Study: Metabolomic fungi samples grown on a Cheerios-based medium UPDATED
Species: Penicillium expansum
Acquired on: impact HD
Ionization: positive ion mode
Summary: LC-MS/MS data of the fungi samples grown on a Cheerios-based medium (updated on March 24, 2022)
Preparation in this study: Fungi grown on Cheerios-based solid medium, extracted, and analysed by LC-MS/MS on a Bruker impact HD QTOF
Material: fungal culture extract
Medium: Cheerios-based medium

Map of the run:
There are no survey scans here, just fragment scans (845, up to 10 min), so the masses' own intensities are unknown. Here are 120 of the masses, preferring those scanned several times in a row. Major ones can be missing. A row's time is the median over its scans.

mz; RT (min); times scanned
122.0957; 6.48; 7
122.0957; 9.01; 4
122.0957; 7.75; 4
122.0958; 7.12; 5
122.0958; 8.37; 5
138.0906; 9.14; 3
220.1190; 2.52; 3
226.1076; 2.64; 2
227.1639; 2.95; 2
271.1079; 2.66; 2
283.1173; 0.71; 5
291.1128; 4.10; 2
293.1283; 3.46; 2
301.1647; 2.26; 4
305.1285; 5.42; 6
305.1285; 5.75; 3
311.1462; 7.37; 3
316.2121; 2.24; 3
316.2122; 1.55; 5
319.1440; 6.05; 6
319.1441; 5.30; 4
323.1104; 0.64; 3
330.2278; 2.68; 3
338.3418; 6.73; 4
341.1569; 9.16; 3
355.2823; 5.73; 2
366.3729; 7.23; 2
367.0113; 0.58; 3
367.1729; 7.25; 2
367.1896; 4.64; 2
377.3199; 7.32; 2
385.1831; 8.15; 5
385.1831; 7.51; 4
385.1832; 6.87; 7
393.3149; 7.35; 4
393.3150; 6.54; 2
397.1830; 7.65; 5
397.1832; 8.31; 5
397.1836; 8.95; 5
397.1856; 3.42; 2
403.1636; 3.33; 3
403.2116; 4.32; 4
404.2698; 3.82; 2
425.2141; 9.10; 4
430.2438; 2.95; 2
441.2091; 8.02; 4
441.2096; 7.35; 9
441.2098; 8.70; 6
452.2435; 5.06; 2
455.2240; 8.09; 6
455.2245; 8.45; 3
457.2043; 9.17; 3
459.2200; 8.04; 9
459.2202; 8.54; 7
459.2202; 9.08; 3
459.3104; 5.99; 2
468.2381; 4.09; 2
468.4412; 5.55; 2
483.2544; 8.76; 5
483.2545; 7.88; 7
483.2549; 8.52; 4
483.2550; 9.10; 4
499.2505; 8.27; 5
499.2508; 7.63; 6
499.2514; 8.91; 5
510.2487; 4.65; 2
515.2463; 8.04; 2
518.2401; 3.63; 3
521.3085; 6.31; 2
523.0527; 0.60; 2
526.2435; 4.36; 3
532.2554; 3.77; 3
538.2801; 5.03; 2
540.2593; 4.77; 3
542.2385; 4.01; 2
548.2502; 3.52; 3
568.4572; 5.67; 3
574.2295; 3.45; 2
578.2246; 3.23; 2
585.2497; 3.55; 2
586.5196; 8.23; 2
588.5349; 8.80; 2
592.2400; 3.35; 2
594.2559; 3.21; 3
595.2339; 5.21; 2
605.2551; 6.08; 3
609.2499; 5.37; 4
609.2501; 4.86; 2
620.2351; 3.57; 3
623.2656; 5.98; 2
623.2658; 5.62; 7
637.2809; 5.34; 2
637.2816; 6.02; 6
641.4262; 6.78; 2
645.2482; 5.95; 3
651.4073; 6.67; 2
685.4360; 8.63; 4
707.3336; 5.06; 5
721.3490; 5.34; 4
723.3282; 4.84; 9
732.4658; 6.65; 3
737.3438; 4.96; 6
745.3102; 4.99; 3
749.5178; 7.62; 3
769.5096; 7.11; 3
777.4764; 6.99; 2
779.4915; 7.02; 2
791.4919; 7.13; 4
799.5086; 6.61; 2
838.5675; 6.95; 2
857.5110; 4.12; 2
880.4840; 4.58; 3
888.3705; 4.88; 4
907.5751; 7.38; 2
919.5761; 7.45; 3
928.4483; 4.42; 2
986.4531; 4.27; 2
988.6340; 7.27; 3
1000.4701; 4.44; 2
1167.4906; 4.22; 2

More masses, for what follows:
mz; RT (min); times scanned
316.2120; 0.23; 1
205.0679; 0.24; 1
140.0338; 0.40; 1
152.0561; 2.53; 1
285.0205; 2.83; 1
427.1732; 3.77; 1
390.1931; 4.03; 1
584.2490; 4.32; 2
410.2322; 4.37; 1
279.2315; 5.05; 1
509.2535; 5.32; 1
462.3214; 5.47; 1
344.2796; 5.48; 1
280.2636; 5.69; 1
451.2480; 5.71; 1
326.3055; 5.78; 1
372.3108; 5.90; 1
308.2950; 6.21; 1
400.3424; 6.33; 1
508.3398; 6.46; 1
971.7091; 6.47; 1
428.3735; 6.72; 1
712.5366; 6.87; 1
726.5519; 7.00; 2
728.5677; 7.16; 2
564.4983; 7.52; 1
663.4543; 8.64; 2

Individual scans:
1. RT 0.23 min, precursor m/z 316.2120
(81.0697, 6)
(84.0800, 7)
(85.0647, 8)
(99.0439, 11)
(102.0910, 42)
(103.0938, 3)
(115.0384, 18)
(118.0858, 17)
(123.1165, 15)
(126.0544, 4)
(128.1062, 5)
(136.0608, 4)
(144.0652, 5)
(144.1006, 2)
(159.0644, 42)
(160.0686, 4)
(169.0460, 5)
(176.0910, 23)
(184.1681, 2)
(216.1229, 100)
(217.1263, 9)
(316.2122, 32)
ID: [M+H]+ of C16H29NO5; a weak lead is COC(=O)CCC(=O)OCCN1C(C)(C)CC(O)CC1(C)C or something close to it.
Ranked candidates for C16H29NO5 [M+H]+: COC(=O)CCC(=O)OCCN1C(C)(C)CC(O)CC1(C)C 0.37; C=C(CC(=O)OC)OOCCN1C(C)(C)CC(O)CC1(C)C 0.06; COC(=O)CCC(=O)OCCN1C(C)(C)CCC(O)C1(C)C 0.03; other 0.54
Peaks: 81.0697 C6H9+; 84.0800 C5H10N+; 85.0647 C5H9O+; 99.0439 C5H7O2+; 102.0910 C5H12NO+; 115.0384 C5H7O3+; 118.0858 C5H12NO2+; 123.1165 C9H15+; 126.0544 C6H8NO2+; 128.1062 C7H14NO+; 136.0608 C4H10NO4+; 144.0652 C6H10NO3+; 159.0644 C7H11O4+; 176.0910 C7H14NO4+; 216.1229 C10H18NO4+; 316.2122 C16H30NO5+ (precursor)

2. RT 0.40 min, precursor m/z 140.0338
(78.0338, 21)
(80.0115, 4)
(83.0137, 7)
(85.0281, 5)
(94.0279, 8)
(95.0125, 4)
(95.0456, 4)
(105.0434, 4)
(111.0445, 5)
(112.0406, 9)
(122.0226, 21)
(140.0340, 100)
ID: Tentatively 6-hydroxynicotinate, O=C(O)c1ccc(=O)[nH]c1 (C6H5NO3, [M+H]+).
Ranked candidates for C6H5NO3 [M+H]+: 6-hydroxynicotinate, O=C(O)c1ccc(=O)[nH]c1 0.53; other 0.47
Peaks: 78.0338 C5H4N+ (CH2O3 lost); 85.0281 C4H5O2+ (C2HNO lost); 94.0279 C5H4NO+ (CH2O2 lost); 95.0125 C5H3O2+ (CH3NO lost); 122.0226 C6H4NO2+ (H2O lost); 140.0340 C6H6NO3+ (precursor)

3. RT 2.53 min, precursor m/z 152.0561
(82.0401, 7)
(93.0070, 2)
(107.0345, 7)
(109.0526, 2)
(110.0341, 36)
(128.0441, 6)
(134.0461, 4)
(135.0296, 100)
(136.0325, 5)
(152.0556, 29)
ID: Level 2: guanine | C5H5N5O | [M+H]+ | Nc1nc(=O)c2[nH]cnc2[nH]1 Alternative with the same formula: Isoguanine (Nc1nc(=O)[nH]c2nc[nH]c12).
Peaks: 110.0341 C4H4N3O+ (CH2N2 lost); 134.0461 C5H4N5+ (H2O lost); 135.0296 C5H3N4O+ (NH3 lost); 152.0556 C5H6N5O+ (precursor)

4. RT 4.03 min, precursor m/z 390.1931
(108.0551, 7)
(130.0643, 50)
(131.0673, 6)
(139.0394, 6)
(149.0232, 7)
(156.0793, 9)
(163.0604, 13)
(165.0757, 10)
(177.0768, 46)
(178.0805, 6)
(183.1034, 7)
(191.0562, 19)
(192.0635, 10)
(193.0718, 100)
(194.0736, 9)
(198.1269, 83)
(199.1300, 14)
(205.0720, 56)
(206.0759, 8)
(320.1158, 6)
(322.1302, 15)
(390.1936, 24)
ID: [M+H]+ of C22H23N5O2. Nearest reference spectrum Roquefortine C, C=CC(C)(C)C12CC3C(O)=NC(=Cc4cnc[nH]4)C(=O)N3C1Nc1ccccc12; the fit is partial, so an isomer is as likely. The spectrum does not separate it from C=CC(C)(C)C12Cc3c(O)nc(Cc4c[nH]cn4)c(=O)n3C1Nc1ccccc12.
Peaks: 108.0551 C5H6N3+; 130.0643 C9H8N+; 156.0793 C11H10N+; 163.0604 C7H7N4O+; 165.0757 C7H9N4O+; 191.0562 C8H7N4O2+; 193.0718 C8H9N4O2+; 198.1269 C14H16N+; 205.0720 C9H9N4O2+; 322.1302 C17H16N5O2+ (C5H8 lost); 390.1936 C22H24N5O2+ (precursor)

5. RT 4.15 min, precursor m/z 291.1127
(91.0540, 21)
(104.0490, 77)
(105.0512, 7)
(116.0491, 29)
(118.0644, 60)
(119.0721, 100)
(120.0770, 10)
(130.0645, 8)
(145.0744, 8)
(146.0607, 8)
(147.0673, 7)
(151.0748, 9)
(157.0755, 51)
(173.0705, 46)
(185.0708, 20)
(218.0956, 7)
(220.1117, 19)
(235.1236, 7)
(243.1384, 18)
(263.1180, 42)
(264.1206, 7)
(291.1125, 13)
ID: Neutral formula C18H14N2O2 ([M+H]+); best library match Piperafizine B, SMILES O=c1[nH]c(=Cc2ccccc2)c(=O)[nH]c1=Cc1ccccc1.
Peaks: 91.0540 C7H7+ benzyl/tropylium; 104.0490 C7H6N+; 116.0491 C8H6N+; 118.0644 C8H8N+; 119.0721 C8H9N+•; 130.0645 C9H8N+; 157.0755 C10H9N2+; 173.0705 C10H9N2O+; 185.0708 C11H9N2O+; 218.0956 C16H12N+ (C2H3NO2 lost); 220.1117 C16H14N+ (C2HNO2 lost); 263.1180 C17H15N2O+ (CO lost); 291.1125 C18H15N2O2+ (precursor)

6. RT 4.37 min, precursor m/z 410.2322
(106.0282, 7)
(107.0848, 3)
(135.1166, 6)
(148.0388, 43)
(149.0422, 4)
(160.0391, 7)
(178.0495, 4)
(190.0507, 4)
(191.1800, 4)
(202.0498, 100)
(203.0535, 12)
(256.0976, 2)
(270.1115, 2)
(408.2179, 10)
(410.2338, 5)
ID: [M+H]+ of C25H31NO4; a weak lead is deacetylpyripyropene E, CC12CCC3C(C)(C)C(O)CCC3(C)C1Cc1c(cc(-c3cccnc3)oc1=O)O2 or something close to it.
Ranked candidates for C25H31NO4 [M+H]+: deacetylpyripyropene E, CC12CCC3C(C)(C)C(O)CCC3(C)C1Cc1c(cc(-c3cccnc3)oc1=O)O2 0.41; CC(=CCc1c(O)cc(-c2cccnc2)oc1=O)CCC=C(C)CCC1OC1(C)C 0.16; other 0.43
Peaks: 106.0282 C6H4NO+; 135.1166 C10H15+; 148.0388 C8H6NO2+; 160.0391 C9H6NO2+; 178.0495 C9H8NO3+; 202.0498 C11H8NO3+; 410.2338 C25H32NO4+ (precursor)

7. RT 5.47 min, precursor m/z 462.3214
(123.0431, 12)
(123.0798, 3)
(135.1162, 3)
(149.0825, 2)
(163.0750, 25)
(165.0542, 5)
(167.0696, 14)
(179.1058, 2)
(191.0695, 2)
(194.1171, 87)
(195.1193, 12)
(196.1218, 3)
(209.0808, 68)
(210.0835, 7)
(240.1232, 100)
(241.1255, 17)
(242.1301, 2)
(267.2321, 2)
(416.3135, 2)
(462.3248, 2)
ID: Tentatively CCCCCC1CCC(C)CCCCC(=O)N(C)C(Cc2ccc(OCCO)cc2)C(=O)O1 (C27H43NO5, [M+H]+).
Ranked candidates for C27H43NO5 [M+H]+: CCCCCC1CCC(C)CCCCC(=O)N(C)C(Cc2ccc(OCCO)cc2)C(=O)O1 0.70; other 0.30
Peaks: 123.0431 C7H7O2+; 163.0750 C10H11O2+; 165.0542 C9H9O3+; 167.0696 C9H11O3+; 194.1171 C11H16NO2+; 209.0808 C11H13O4+; 240.1232 C12H18NO4+; 462.3248 C27H44NO5+ (precursor)

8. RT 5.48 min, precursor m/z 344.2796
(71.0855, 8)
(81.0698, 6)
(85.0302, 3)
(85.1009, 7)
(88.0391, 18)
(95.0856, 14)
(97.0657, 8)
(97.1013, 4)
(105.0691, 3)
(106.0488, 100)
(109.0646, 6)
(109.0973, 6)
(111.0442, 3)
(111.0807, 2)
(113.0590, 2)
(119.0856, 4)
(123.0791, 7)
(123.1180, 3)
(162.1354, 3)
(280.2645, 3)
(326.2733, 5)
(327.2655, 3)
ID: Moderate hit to Ser-C16:0, CCCCCCCCCCCCCCCC(=O)NC(CO)C(=O)O; C19H37NO4 as [M+H]+. The formula is firmer than the structure. Chain isomers are possible.
Peaks: 81.0698 C6H9+; 85.1009 C6H13+; 88.0391 C3H6NO2+; 95.0856 C7H11+; 97.1013 C7H13+; 106.0488 C3H8NO3+

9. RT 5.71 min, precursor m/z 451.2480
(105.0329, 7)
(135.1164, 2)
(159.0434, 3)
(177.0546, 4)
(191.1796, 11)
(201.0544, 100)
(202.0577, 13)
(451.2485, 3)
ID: Tentatively Phenylpyropene C, CC(=O)OC1CCC2(C)C3Cc4c(cc(-c5ccccc5)oc4=O)OC3(C)CCC2C1(C)C (C28H34O5, [M+H]+).
Ranked candidates for C28H34O5 [M+H]+: Phenylpyropene C, CC(=O)OC1CCC2(C)C3Cc4c(cc(-c5ccccc5)oc4=O)OC3(C)CCC2C1(C)C 0.59; other 0.41
Peaks: 105.0329 C7H5O+; 191.1796 C14H23+; 201.0544 C12H9O3+; 451.2485 C28H35O5+ (precursor)

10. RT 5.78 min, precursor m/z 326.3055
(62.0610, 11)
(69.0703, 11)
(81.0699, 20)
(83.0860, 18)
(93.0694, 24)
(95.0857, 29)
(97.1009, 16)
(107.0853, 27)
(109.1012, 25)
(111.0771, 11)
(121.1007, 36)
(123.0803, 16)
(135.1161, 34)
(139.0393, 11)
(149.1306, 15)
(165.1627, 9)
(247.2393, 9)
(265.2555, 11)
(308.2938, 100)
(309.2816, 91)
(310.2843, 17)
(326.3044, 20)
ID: A weak lead: NAE 18:1, C20H39NO2, [M+H]+.
Peaks: 69.0703 C5H9+; 81.0699 C6H9+; 83.0860 C6H11+; 93.0694 C7H9+; 95.0857 C7H11+; 97.1009 C7H13+; 107.0853 C8H11+; 109.1012 C8H13+; 121.1007 C9H13+; 123.0803 C8H11O+; 135.1161 C10H15+; 165.1627 C12H21+; 308.2938 C20H38NO+ (H2O lost); 326.3044 C20H40NO2+ (precursor)

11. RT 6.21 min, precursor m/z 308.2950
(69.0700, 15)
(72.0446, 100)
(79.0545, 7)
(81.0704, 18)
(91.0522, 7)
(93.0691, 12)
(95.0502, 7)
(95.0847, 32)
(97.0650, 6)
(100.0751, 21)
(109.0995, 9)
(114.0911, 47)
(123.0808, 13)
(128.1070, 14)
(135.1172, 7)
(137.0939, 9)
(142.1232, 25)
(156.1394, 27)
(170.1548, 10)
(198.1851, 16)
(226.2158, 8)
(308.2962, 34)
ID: A weak lead: FA 18:2 amide of dimethylamine, C20H37NO, [M+H]+.
Peaks: 69.0700 C5H9+; 72.0446 C3H6NO+; 79.0545 C6H7+; 81.0704 C6H9+; 93.0691 C7H9+; 95.0847 C7H11+; 97.0650 C6H9O+; 100.0751 C5H10NO+; 114.0911 C6H12NO+; 123.0808 C8H11O+; 128.1070 C7H14NO+; 135.1172 C10H15+; 198.1851 C12H24NO+; 226.2158 C14H28NO+ (C6H10 lost); 308.2962 C20H38NO+ (precursor)

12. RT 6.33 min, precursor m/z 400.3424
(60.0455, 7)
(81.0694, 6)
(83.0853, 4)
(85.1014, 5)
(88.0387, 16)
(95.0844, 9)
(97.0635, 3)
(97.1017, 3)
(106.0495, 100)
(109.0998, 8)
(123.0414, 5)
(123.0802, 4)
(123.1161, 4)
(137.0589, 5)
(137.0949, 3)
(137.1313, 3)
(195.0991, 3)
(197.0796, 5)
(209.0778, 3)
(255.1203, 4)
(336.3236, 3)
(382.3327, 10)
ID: [M+H]+ of C23H45NO4; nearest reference CCCCCCCCCCCCCCCCCCCC(=O)NC(CO)C(=O)O, or a close isomer. The spectrum does not place double bonds or branches.
Peaks: 81.0694 C6H9+; 83.0853 C6H11+; 85.1014 C6H13+; 88.0387 C3H6NO2+; 95.0844 C7H11+; 97.1017 C7H13+; 106.0495 C3H8NO3+; 109.0998 C8H13+; 123.1161 C9H15+; 137.1313 C10H17+; 336.3236 C22H42NO+ (CH2O2 + H2O lost)

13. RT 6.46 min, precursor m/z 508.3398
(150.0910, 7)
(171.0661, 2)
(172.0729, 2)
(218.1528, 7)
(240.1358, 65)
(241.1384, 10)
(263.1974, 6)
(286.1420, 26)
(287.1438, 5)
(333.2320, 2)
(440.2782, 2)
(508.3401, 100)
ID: Tentatively Melearoride A, CCCCCC1CCC(C)CCCCC(=O)N(C)C(Cc2ccc(OCC=C(C)C)cc2)C(=O)O1 (C30H47NO4, [M+Na]+). This ion alone may not settle the call.
Peaks: 150.0910 C9H12NO+; 218.1528 C14H20NO+; 240.1358 C14H19NNaO+; 263.1974 C15H28NaO2+; 286.1420 C17H20NO3+

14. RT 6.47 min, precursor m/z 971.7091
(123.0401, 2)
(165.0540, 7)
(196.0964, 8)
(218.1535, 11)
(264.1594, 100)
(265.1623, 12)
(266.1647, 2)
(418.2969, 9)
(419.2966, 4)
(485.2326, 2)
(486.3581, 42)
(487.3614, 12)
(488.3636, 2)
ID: Appears at about the same time as scan 13, and together they fit one molecule, C30H47NO4, as [M+Na]+ there and [2M+H]+ here. Tentatively Melearoride A, CCCCCC1CCC(C)CCCCC(=O)N(C)C(Cc2ccc(OCC=C(C)C)cc2)C(=O)O1 (C30H47NO4, [2M+H]+). This ion alone may not settle the call.
Peaks: 165.0540 C9H9O3+; 196.0964 C10H14NO3+; 218.1535 C14H20NO+; 264.1594 C15H22NO3+

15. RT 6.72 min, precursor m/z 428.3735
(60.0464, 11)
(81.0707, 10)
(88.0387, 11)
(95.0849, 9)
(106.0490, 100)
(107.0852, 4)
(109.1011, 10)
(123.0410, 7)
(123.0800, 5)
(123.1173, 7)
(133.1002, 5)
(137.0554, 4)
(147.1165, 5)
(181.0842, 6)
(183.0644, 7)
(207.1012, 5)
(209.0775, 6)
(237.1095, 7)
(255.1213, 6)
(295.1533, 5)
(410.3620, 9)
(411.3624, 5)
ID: Level 3: C25H49NO4 | [M+H]+ | C(CCCCCCCCCCCCCCCC)CCCCC(=O)NC(CO)C(=O)O or isomer Branching and double-bond position are not determined by this spectrum.
Peaks: 88.0387 C3H6NO2+; 95.0849 C7H11+; 106.0490 C3H8NO3+; 109.1011 C8H13+; 123.1173 C9H15+; 410.3620 C25H48NO3+ (H2O lost)

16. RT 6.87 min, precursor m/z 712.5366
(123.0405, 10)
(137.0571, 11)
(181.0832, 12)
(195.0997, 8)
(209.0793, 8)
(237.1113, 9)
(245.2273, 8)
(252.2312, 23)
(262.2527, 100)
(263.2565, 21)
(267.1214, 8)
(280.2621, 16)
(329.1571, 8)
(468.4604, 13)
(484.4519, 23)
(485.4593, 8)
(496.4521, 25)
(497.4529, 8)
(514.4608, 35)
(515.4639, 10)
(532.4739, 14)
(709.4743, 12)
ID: Likely the lipid HexCer 34:3;O3 (C40H73NO9, [M+H]+).
Peaks: 209.0793 C11H13O4+; 237.1113 C13H17O4+; 252.2312 C16H30NO+; 262.2527 C18H32N+; 267.1214 C14H19O5+; 280.2621 C18H34NO+; 329.1571 C16H25O7+; 484.4519 C33H58NO+; 514.4608 C34H60NO2+

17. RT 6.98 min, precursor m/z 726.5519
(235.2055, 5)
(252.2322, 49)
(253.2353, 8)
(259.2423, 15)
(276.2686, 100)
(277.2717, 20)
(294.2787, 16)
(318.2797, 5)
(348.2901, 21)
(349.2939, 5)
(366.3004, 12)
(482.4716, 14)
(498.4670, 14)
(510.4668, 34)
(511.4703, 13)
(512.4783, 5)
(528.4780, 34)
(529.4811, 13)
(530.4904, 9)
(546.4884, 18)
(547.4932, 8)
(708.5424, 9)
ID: Lipid HexCer 35:3;O3 (C41H75NO9, [M+H]+); chains and positions are not fixed.
Peaks: 235.2055 C16H27O+; 252.2322 C16H30NO+; 259.2423 C19H31+; 276.2686 C19H34N+; 294.2787 C19H36NO+; 348.2901 C22H38NO2+; 366.3004 C22H40NO3+; 482.4716 C34H60N+; 498.4670 C34H60NO+; 528.4780 C35H62NO2+; 530.4904 C35H64NO2+; 546.4884 C35H64NO3+

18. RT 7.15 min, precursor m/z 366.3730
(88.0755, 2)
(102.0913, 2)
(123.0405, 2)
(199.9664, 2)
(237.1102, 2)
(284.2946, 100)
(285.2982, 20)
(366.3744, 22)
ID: [M+H]+ of C24H47NO; a weak lead is N-cyclohexyloctadecanamide, CCCCCCCCCCCCCCCCCC(=O)NC1CCCCC1 or something close to it.
Peaks: 284.2946 C18H38NO+ (C6H10 lost); 366.3744 C24H48NO+ (precursor)

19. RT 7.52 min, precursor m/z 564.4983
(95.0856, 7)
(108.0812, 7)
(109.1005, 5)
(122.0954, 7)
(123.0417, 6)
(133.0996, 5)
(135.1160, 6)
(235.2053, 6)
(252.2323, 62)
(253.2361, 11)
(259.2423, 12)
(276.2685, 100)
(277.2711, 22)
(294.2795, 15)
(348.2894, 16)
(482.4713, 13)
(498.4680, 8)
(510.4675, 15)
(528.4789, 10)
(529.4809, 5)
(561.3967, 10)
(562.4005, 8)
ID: A weak lead: Cer 35:3;O3, C35H65NO4, [M+H]+.
Peaks: 95.0856 C7H11+; 108.0812 C7H10N+; 109.1005 C8H13+; 122.0954 C8H12N+; 135.1160 C10H15+; 235.2053 C16H27O+; 252.2323 C16H30NO+; 259.2423 C19H31+; 276.2685 C19H34N+; 294.2795 C19H36NO+; 348.2894 C22H38NO2+; 482.4713 C34H60N+; 510.4675 C35H60NO+ (3 H2O lost)

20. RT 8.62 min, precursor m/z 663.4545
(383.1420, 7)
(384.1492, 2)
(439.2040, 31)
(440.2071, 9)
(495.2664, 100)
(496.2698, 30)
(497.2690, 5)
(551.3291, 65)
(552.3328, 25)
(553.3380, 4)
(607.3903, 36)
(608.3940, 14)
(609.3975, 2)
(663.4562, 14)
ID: Tris(2,4-di-tert-butylphenyl)phosphate, C42H63O4P, [M+H]+, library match (level 2). SMILES CC(C)(C)c1cc(C(C)(C)C)ccc1OP(=O)(Oc1ccc(C(C)(C)C)cc1C(C)(C)C)Oc1ccc(C(C)(C)C)cc1C(C)(C)C.
Peaks: 495.2664 C30H40O4P+; 551.3291 C34H48O4P+; 607.3903 C38H56O4P+ (C4H8 lost); 663.4562 C42H64O4P+ (precursor)

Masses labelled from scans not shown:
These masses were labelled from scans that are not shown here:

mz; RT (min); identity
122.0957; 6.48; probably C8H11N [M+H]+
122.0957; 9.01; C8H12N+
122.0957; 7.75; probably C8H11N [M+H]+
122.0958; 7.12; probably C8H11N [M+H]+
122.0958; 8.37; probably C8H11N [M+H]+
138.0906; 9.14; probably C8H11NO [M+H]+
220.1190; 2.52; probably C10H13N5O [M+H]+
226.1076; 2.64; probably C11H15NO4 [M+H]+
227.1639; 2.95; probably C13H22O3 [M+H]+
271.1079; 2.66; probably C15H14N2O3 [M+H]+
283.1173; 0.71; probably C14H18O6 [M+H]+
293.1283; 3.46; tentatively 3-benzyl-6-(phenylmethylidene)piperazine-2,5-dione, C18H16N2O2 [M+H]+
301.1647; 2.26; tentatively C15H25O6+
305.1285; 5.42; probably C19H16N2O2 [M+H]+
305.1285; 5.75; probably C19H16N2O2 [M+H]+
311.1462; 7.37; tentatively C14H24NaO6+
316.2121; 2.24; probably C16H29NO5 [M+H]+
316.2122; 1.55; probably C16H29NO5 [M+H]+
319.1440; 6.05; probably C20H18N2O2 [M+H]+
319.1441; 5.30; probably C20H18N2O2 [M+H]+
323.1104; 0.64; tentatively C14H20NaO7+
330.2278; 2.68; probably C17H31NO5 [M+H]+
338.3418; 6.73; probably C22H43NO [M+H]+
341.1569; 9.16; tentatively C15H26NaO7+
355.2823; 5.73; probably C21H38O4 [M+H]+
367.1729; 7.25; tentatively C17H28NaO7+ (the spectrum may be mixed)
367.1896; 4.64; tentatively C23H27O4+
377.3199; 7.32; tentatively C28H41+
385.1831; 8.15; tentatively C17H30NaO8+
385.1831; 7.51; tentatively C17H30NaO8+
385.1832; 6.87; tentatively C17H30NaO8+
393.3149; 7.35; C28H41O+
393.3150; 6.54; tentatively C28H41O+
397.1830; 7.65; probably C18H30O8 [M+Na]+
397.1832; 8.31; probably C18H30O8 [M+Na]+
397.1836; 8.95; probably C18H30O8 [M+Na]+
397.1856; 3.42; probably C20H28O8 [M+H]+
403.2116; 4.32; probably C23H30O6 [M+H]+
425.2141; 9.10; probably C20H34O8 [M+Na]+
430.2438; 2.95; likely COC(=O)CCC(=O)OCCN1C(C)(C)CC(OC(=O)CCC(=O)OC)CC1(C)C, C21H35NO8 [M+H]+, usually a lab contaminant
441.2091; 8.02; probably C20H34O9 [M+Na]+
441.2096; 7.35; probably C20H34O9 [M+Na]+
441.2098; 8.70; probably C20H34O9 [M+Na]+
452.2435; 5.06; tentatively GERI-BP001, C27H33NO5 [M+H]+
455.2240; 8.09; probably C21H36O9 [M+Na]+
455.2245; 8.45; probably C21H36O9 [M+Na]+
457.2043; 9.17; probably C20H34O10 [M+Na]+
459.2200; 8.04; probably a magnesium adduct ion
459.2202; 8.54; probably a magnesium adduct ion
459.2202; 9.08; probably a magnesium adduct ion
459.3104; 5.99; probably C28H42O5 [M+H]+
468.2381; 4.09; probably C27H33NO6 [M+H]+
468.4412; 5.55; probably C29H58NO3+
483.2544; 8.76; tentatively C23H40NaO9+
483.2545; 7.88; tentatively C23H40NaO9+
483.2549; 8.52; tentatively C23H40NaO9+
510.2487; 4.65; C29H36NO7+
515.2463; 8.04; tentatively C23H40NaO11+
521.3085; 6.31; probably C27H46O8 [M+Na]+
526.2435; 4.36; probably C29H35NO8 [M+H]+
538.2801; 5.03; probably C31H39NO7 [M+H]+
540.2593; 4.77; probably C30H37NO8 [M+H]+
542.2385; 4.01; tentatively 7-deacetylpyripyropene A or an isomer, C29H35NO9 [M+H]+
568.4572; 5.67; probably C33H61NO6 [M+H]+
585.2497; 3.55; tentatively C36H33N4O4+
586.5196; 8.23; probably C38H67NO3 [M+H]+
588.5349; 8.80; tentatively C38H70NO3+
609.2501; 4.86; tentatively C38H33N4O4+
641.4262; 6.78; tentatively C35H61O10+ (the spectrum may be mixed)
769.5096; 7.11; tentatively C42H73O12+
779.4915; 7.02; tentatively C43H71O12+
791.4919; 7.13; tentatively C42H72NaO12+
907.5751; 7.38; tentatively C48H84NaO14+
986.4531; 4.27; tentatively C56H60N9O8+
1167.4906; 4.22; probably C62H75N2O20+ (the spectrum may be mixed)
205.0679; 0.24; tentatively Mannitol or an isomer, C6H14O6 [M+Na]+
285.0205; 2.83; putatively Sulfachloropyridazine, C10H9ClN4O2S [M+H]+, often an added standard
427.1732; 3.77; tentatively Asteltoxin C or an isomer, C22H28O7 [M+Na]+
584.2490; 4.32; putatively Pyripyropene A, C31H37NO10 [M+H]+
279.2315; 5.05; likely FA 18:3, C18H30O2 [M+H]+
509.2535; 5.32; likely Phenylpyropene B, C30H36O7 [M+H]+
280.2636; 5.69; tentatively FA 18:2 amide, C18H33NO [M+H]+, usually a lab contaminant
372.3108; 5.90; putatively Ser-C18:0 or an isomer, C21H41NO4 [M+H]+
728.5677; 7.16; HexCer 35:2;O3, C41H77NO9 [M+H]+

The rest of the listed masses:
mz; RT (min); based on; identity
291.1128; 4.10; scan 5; putatively Piperafizine B, C18H14N2O2 [M+H]+
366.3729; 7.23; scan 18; tentatively N-cyclohexyloctadecanamide or an isomer, C24H47NO [M+H]+, usually a lab contaminant
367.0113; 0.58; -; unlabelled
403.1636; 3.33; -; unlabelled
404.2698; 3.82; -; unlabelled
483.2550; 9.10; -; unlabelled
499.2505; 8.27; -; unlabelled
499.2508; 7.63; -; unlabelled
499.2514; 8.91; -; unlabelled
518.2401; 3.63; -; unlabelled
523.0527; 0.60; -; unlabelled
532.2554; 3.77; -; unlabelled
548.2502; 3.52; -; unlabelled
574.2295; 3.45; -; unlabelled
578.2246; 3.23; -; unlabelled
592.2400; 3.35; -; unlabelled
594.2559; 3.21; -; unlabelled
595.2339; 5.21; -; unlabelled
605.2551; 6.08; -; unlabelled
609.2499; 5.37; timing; probably [2M+H]+ of the molecule that gives 305.1285 (C19H16N2O2)
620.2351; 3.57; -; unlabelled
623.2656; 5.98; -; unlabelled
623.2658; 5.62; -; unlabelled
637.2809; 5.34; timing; probably [2M+H]+ of the molecule that gives 319.1441 (C20H18N2O2)
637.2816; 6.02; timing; probably [2M+H]+ of the molecule that gives 319.1440 (C20H18N2O2)
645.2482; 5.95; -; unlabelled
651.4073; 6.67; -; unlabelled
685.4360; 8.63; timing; probably [M+Na]+ of the molecule that gives 663.4543 (putatively Tris(2,4-di-tert-butylphenyl)phosphate), usually a lab contaminant
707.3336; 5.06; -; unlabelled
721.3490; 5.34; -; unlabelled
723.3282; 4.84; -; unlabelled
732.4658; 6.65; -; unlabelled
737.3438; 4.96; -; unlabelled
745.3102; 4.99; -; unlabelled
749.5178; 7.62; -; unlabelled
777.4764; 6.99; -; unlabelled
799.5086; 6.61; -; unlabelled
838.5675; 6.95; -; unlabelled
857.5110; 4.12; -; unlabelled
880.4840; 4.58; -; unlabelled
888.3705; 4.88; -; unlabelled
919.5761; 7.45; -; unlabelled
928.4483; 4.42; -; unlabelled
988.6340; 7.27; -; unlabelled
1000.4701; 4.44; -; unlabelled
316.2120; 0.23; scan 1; tentatively COC(=O)CCC(=O)OCCN1C(C)(C)CC(O)CC1(C)C or an isomer, C16H29NO5 [M+H]+, usually a lab contaminant
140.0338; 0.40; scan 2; tentatively 6-hydroxynicotinate, C6H5NO3 [M+H]+
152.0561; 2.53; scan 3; putatively guanine or an isomer, C5H5N5O [M+H]+
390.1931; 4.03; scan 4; tentatively Roquefortine C or an isomer, C22H23N5O2 [M+H]+
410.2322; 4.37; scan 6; tentatively deacetylpyripyropene E or an isomer, C25H31NO4 [M+H]+
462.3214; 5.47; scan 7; tentatively CCCCCC1CCC(C)CCCCC(=O)N(C)C(Cc2ccc(OCCO)cc2)C(=O)O1, C27H43NO5 [M+H]+
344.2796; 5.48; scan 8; tentatively Ser-C16:0 or an isomer, C19H37NO4 [M+H]+
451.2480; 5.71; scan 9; tentatively Phenylpyropene C, C28H34O5 [M+H]+
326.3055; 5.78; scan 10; tentatively NAE 18:1, C20H39NO2 [M+H]+, usually a lab contaminant
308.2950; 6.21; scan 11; tentatively FA 18:2 amide of dimethylamine, C20H37NO [M+H]+
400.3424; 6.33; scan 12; tentatively CCCCCCCCCCCCCCCCCCCC(=O)NC(CO)C(=O)O or an isomer, C23H45NO4 [M+H]+
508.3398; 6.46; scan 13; tentatively Melearoride A, C30H47NO4 [M+Na]+
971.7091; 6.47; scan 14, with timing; probably [2M+H]+ of the molecule that gives 508.3398 (tentatively Melearoride A)
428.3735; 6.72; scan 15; tentatively CCCCCCCCCCCCCCCCCCCCCC(=O)NC(CO)C(=O)O or an isomer, C25H49NO4 [M+H]+
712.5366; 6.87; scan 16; likely HexCer 34:3;O3, C40H73NO9 [M+H]+
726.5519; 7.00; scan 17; HexCer 35:3;O3, C41H75NO9 [M+H]+
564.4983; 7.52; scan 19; tentatively Cer 35:3;O3, C35H65NO4 [M+H]+
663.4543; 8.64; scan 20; putatively Tris(2,4-di-tert-butylphenyl)phosphate, C42H63O4P [M+H]+, usually a lab contaminant

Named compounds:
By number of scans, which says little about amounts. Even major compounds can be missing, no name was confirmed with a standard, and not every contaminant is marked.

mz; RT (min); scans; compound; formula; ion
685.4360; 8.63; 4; putatively Tris(2,4-di-tert-butylphenyl)phosphate, usually a lab contaminant; C42H63O4P; probably [M+Na]+
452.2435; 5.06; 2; tentatively GERI-BP001; C27H33NO5; [M+H]+
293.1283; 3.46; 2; tentatively 3-benzyl-6-(phenylmethylidene)piperazine-2,5-dione; C18H16N2O2; [M+H]+
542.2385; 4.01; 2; tentatively 7-deacetylpyripyropene A or an isomer; C29H35NO9; [M+H]+
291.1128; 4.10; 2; putatively Piperafizine B; C18H14N2O2; [M+H]+
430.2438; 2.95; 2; likely COC(=O)CCC(=O)OCCN1C(C)(C)CC(OC(=O)CCC(=O)OC)CC1(C)C, usually a lab contaminant; C21H35NO8; [M+H]+
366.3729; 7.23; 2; tentatively N-cyclohexyloctadecanamide or an isomer, usually a lab contaminant; C24H47NO; [M+H]+
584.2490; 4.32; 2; putatively Pyripyropene A; C31H37NO10; [M+H]+
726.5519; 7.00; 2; HexCer 35:3;O3; C41H75NO9; [M+H]+
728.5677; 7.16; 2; HexCer 35:2;O3; C41H77NO9; [M+H]+
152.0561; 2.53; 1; putatively guanine or an isomer; C5H5N5O; [M+H]+
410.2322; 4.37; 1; tentatively deacetylpyripyropene E or an isomer; C25H31NO4; [M+H]+
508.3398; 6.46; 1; tentatively Melearoride A; C30H47NO4; [M+Na]+
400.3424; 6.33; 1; tentatively CCCCCCCCCCCCCCCCCCCC(=O)NC(CO)C(=O)O or an isomer; C23H45NO4; [M+H]+
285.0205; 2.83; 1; putatively Sulfachloropyridazine, often an added standard; C10H9ClN4O2S; [M+H]+
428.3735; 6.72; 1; tentatively CCCCCCCCCCCCCCCCCCCCCC(=O)NC(CO)C(=O)O or an isomer; C25H49NO4; [M+H]+
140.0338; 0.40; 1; tentatively 6-hydroxynicotinate; C6H5NO3; [M+H]+
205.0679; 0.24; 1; tentatively Mannitol or an isomer; C6H14O6; [M+Na]+
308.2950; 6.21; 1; tentatively FA 18:2 amide of dimethylamine; C20H37NO; [M+H]+
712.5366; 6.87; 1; likely HexCer 34:3;O3; C40H73NO9; [M+H]+
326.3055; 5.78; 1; tentatively NAE 18:1, usually a lab contaminant; C20H39NO2; [M+H]+
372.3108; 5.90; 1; putatively Ser-C18:0 or an isomer; C21H41NO4; [M+H]+
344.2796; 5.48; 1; tentatively Ser-C16:0 or an isomer; C19H37NO4; [M+H]+
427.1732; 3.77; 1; tentatively Asteltoxin C or an isomer; C22H28O7; [M+Na]+
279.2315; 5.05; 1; likely FA 18:3; C18H30O2; [M+H]+
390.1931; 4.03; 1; tentatively Roquefortine C or an isomer; C22H23N5O2; [M+H]+
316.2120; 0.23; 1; tentatively COC(=O)CCC(=O)OCCN1C(C)(C)CC(O)CC1(C)C or an isomer, usually a lab contaminant; C16H29NO5; [M+H]+
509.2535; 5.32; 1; likely Phenylpyropene B; C30H36O7; [M+H]+
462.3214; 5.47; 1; tentatively CCCCCC1CCC(C)CCCCC(=O)N(C)C(Cc2ccc(OCCO)cc2)C(=O)O1; C27H43NO5; [M+H]+
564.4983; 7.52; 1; tentatively Cer 35:3;O3; C35H65NO4; [M+H]+
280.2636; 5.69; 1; tentatively FA 18:2 amide, usually a lab contaminant; C18H33NO; [M+H]+
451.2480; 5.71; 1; tentatively Phenylpyropene C; C28H34O5; [M+H]+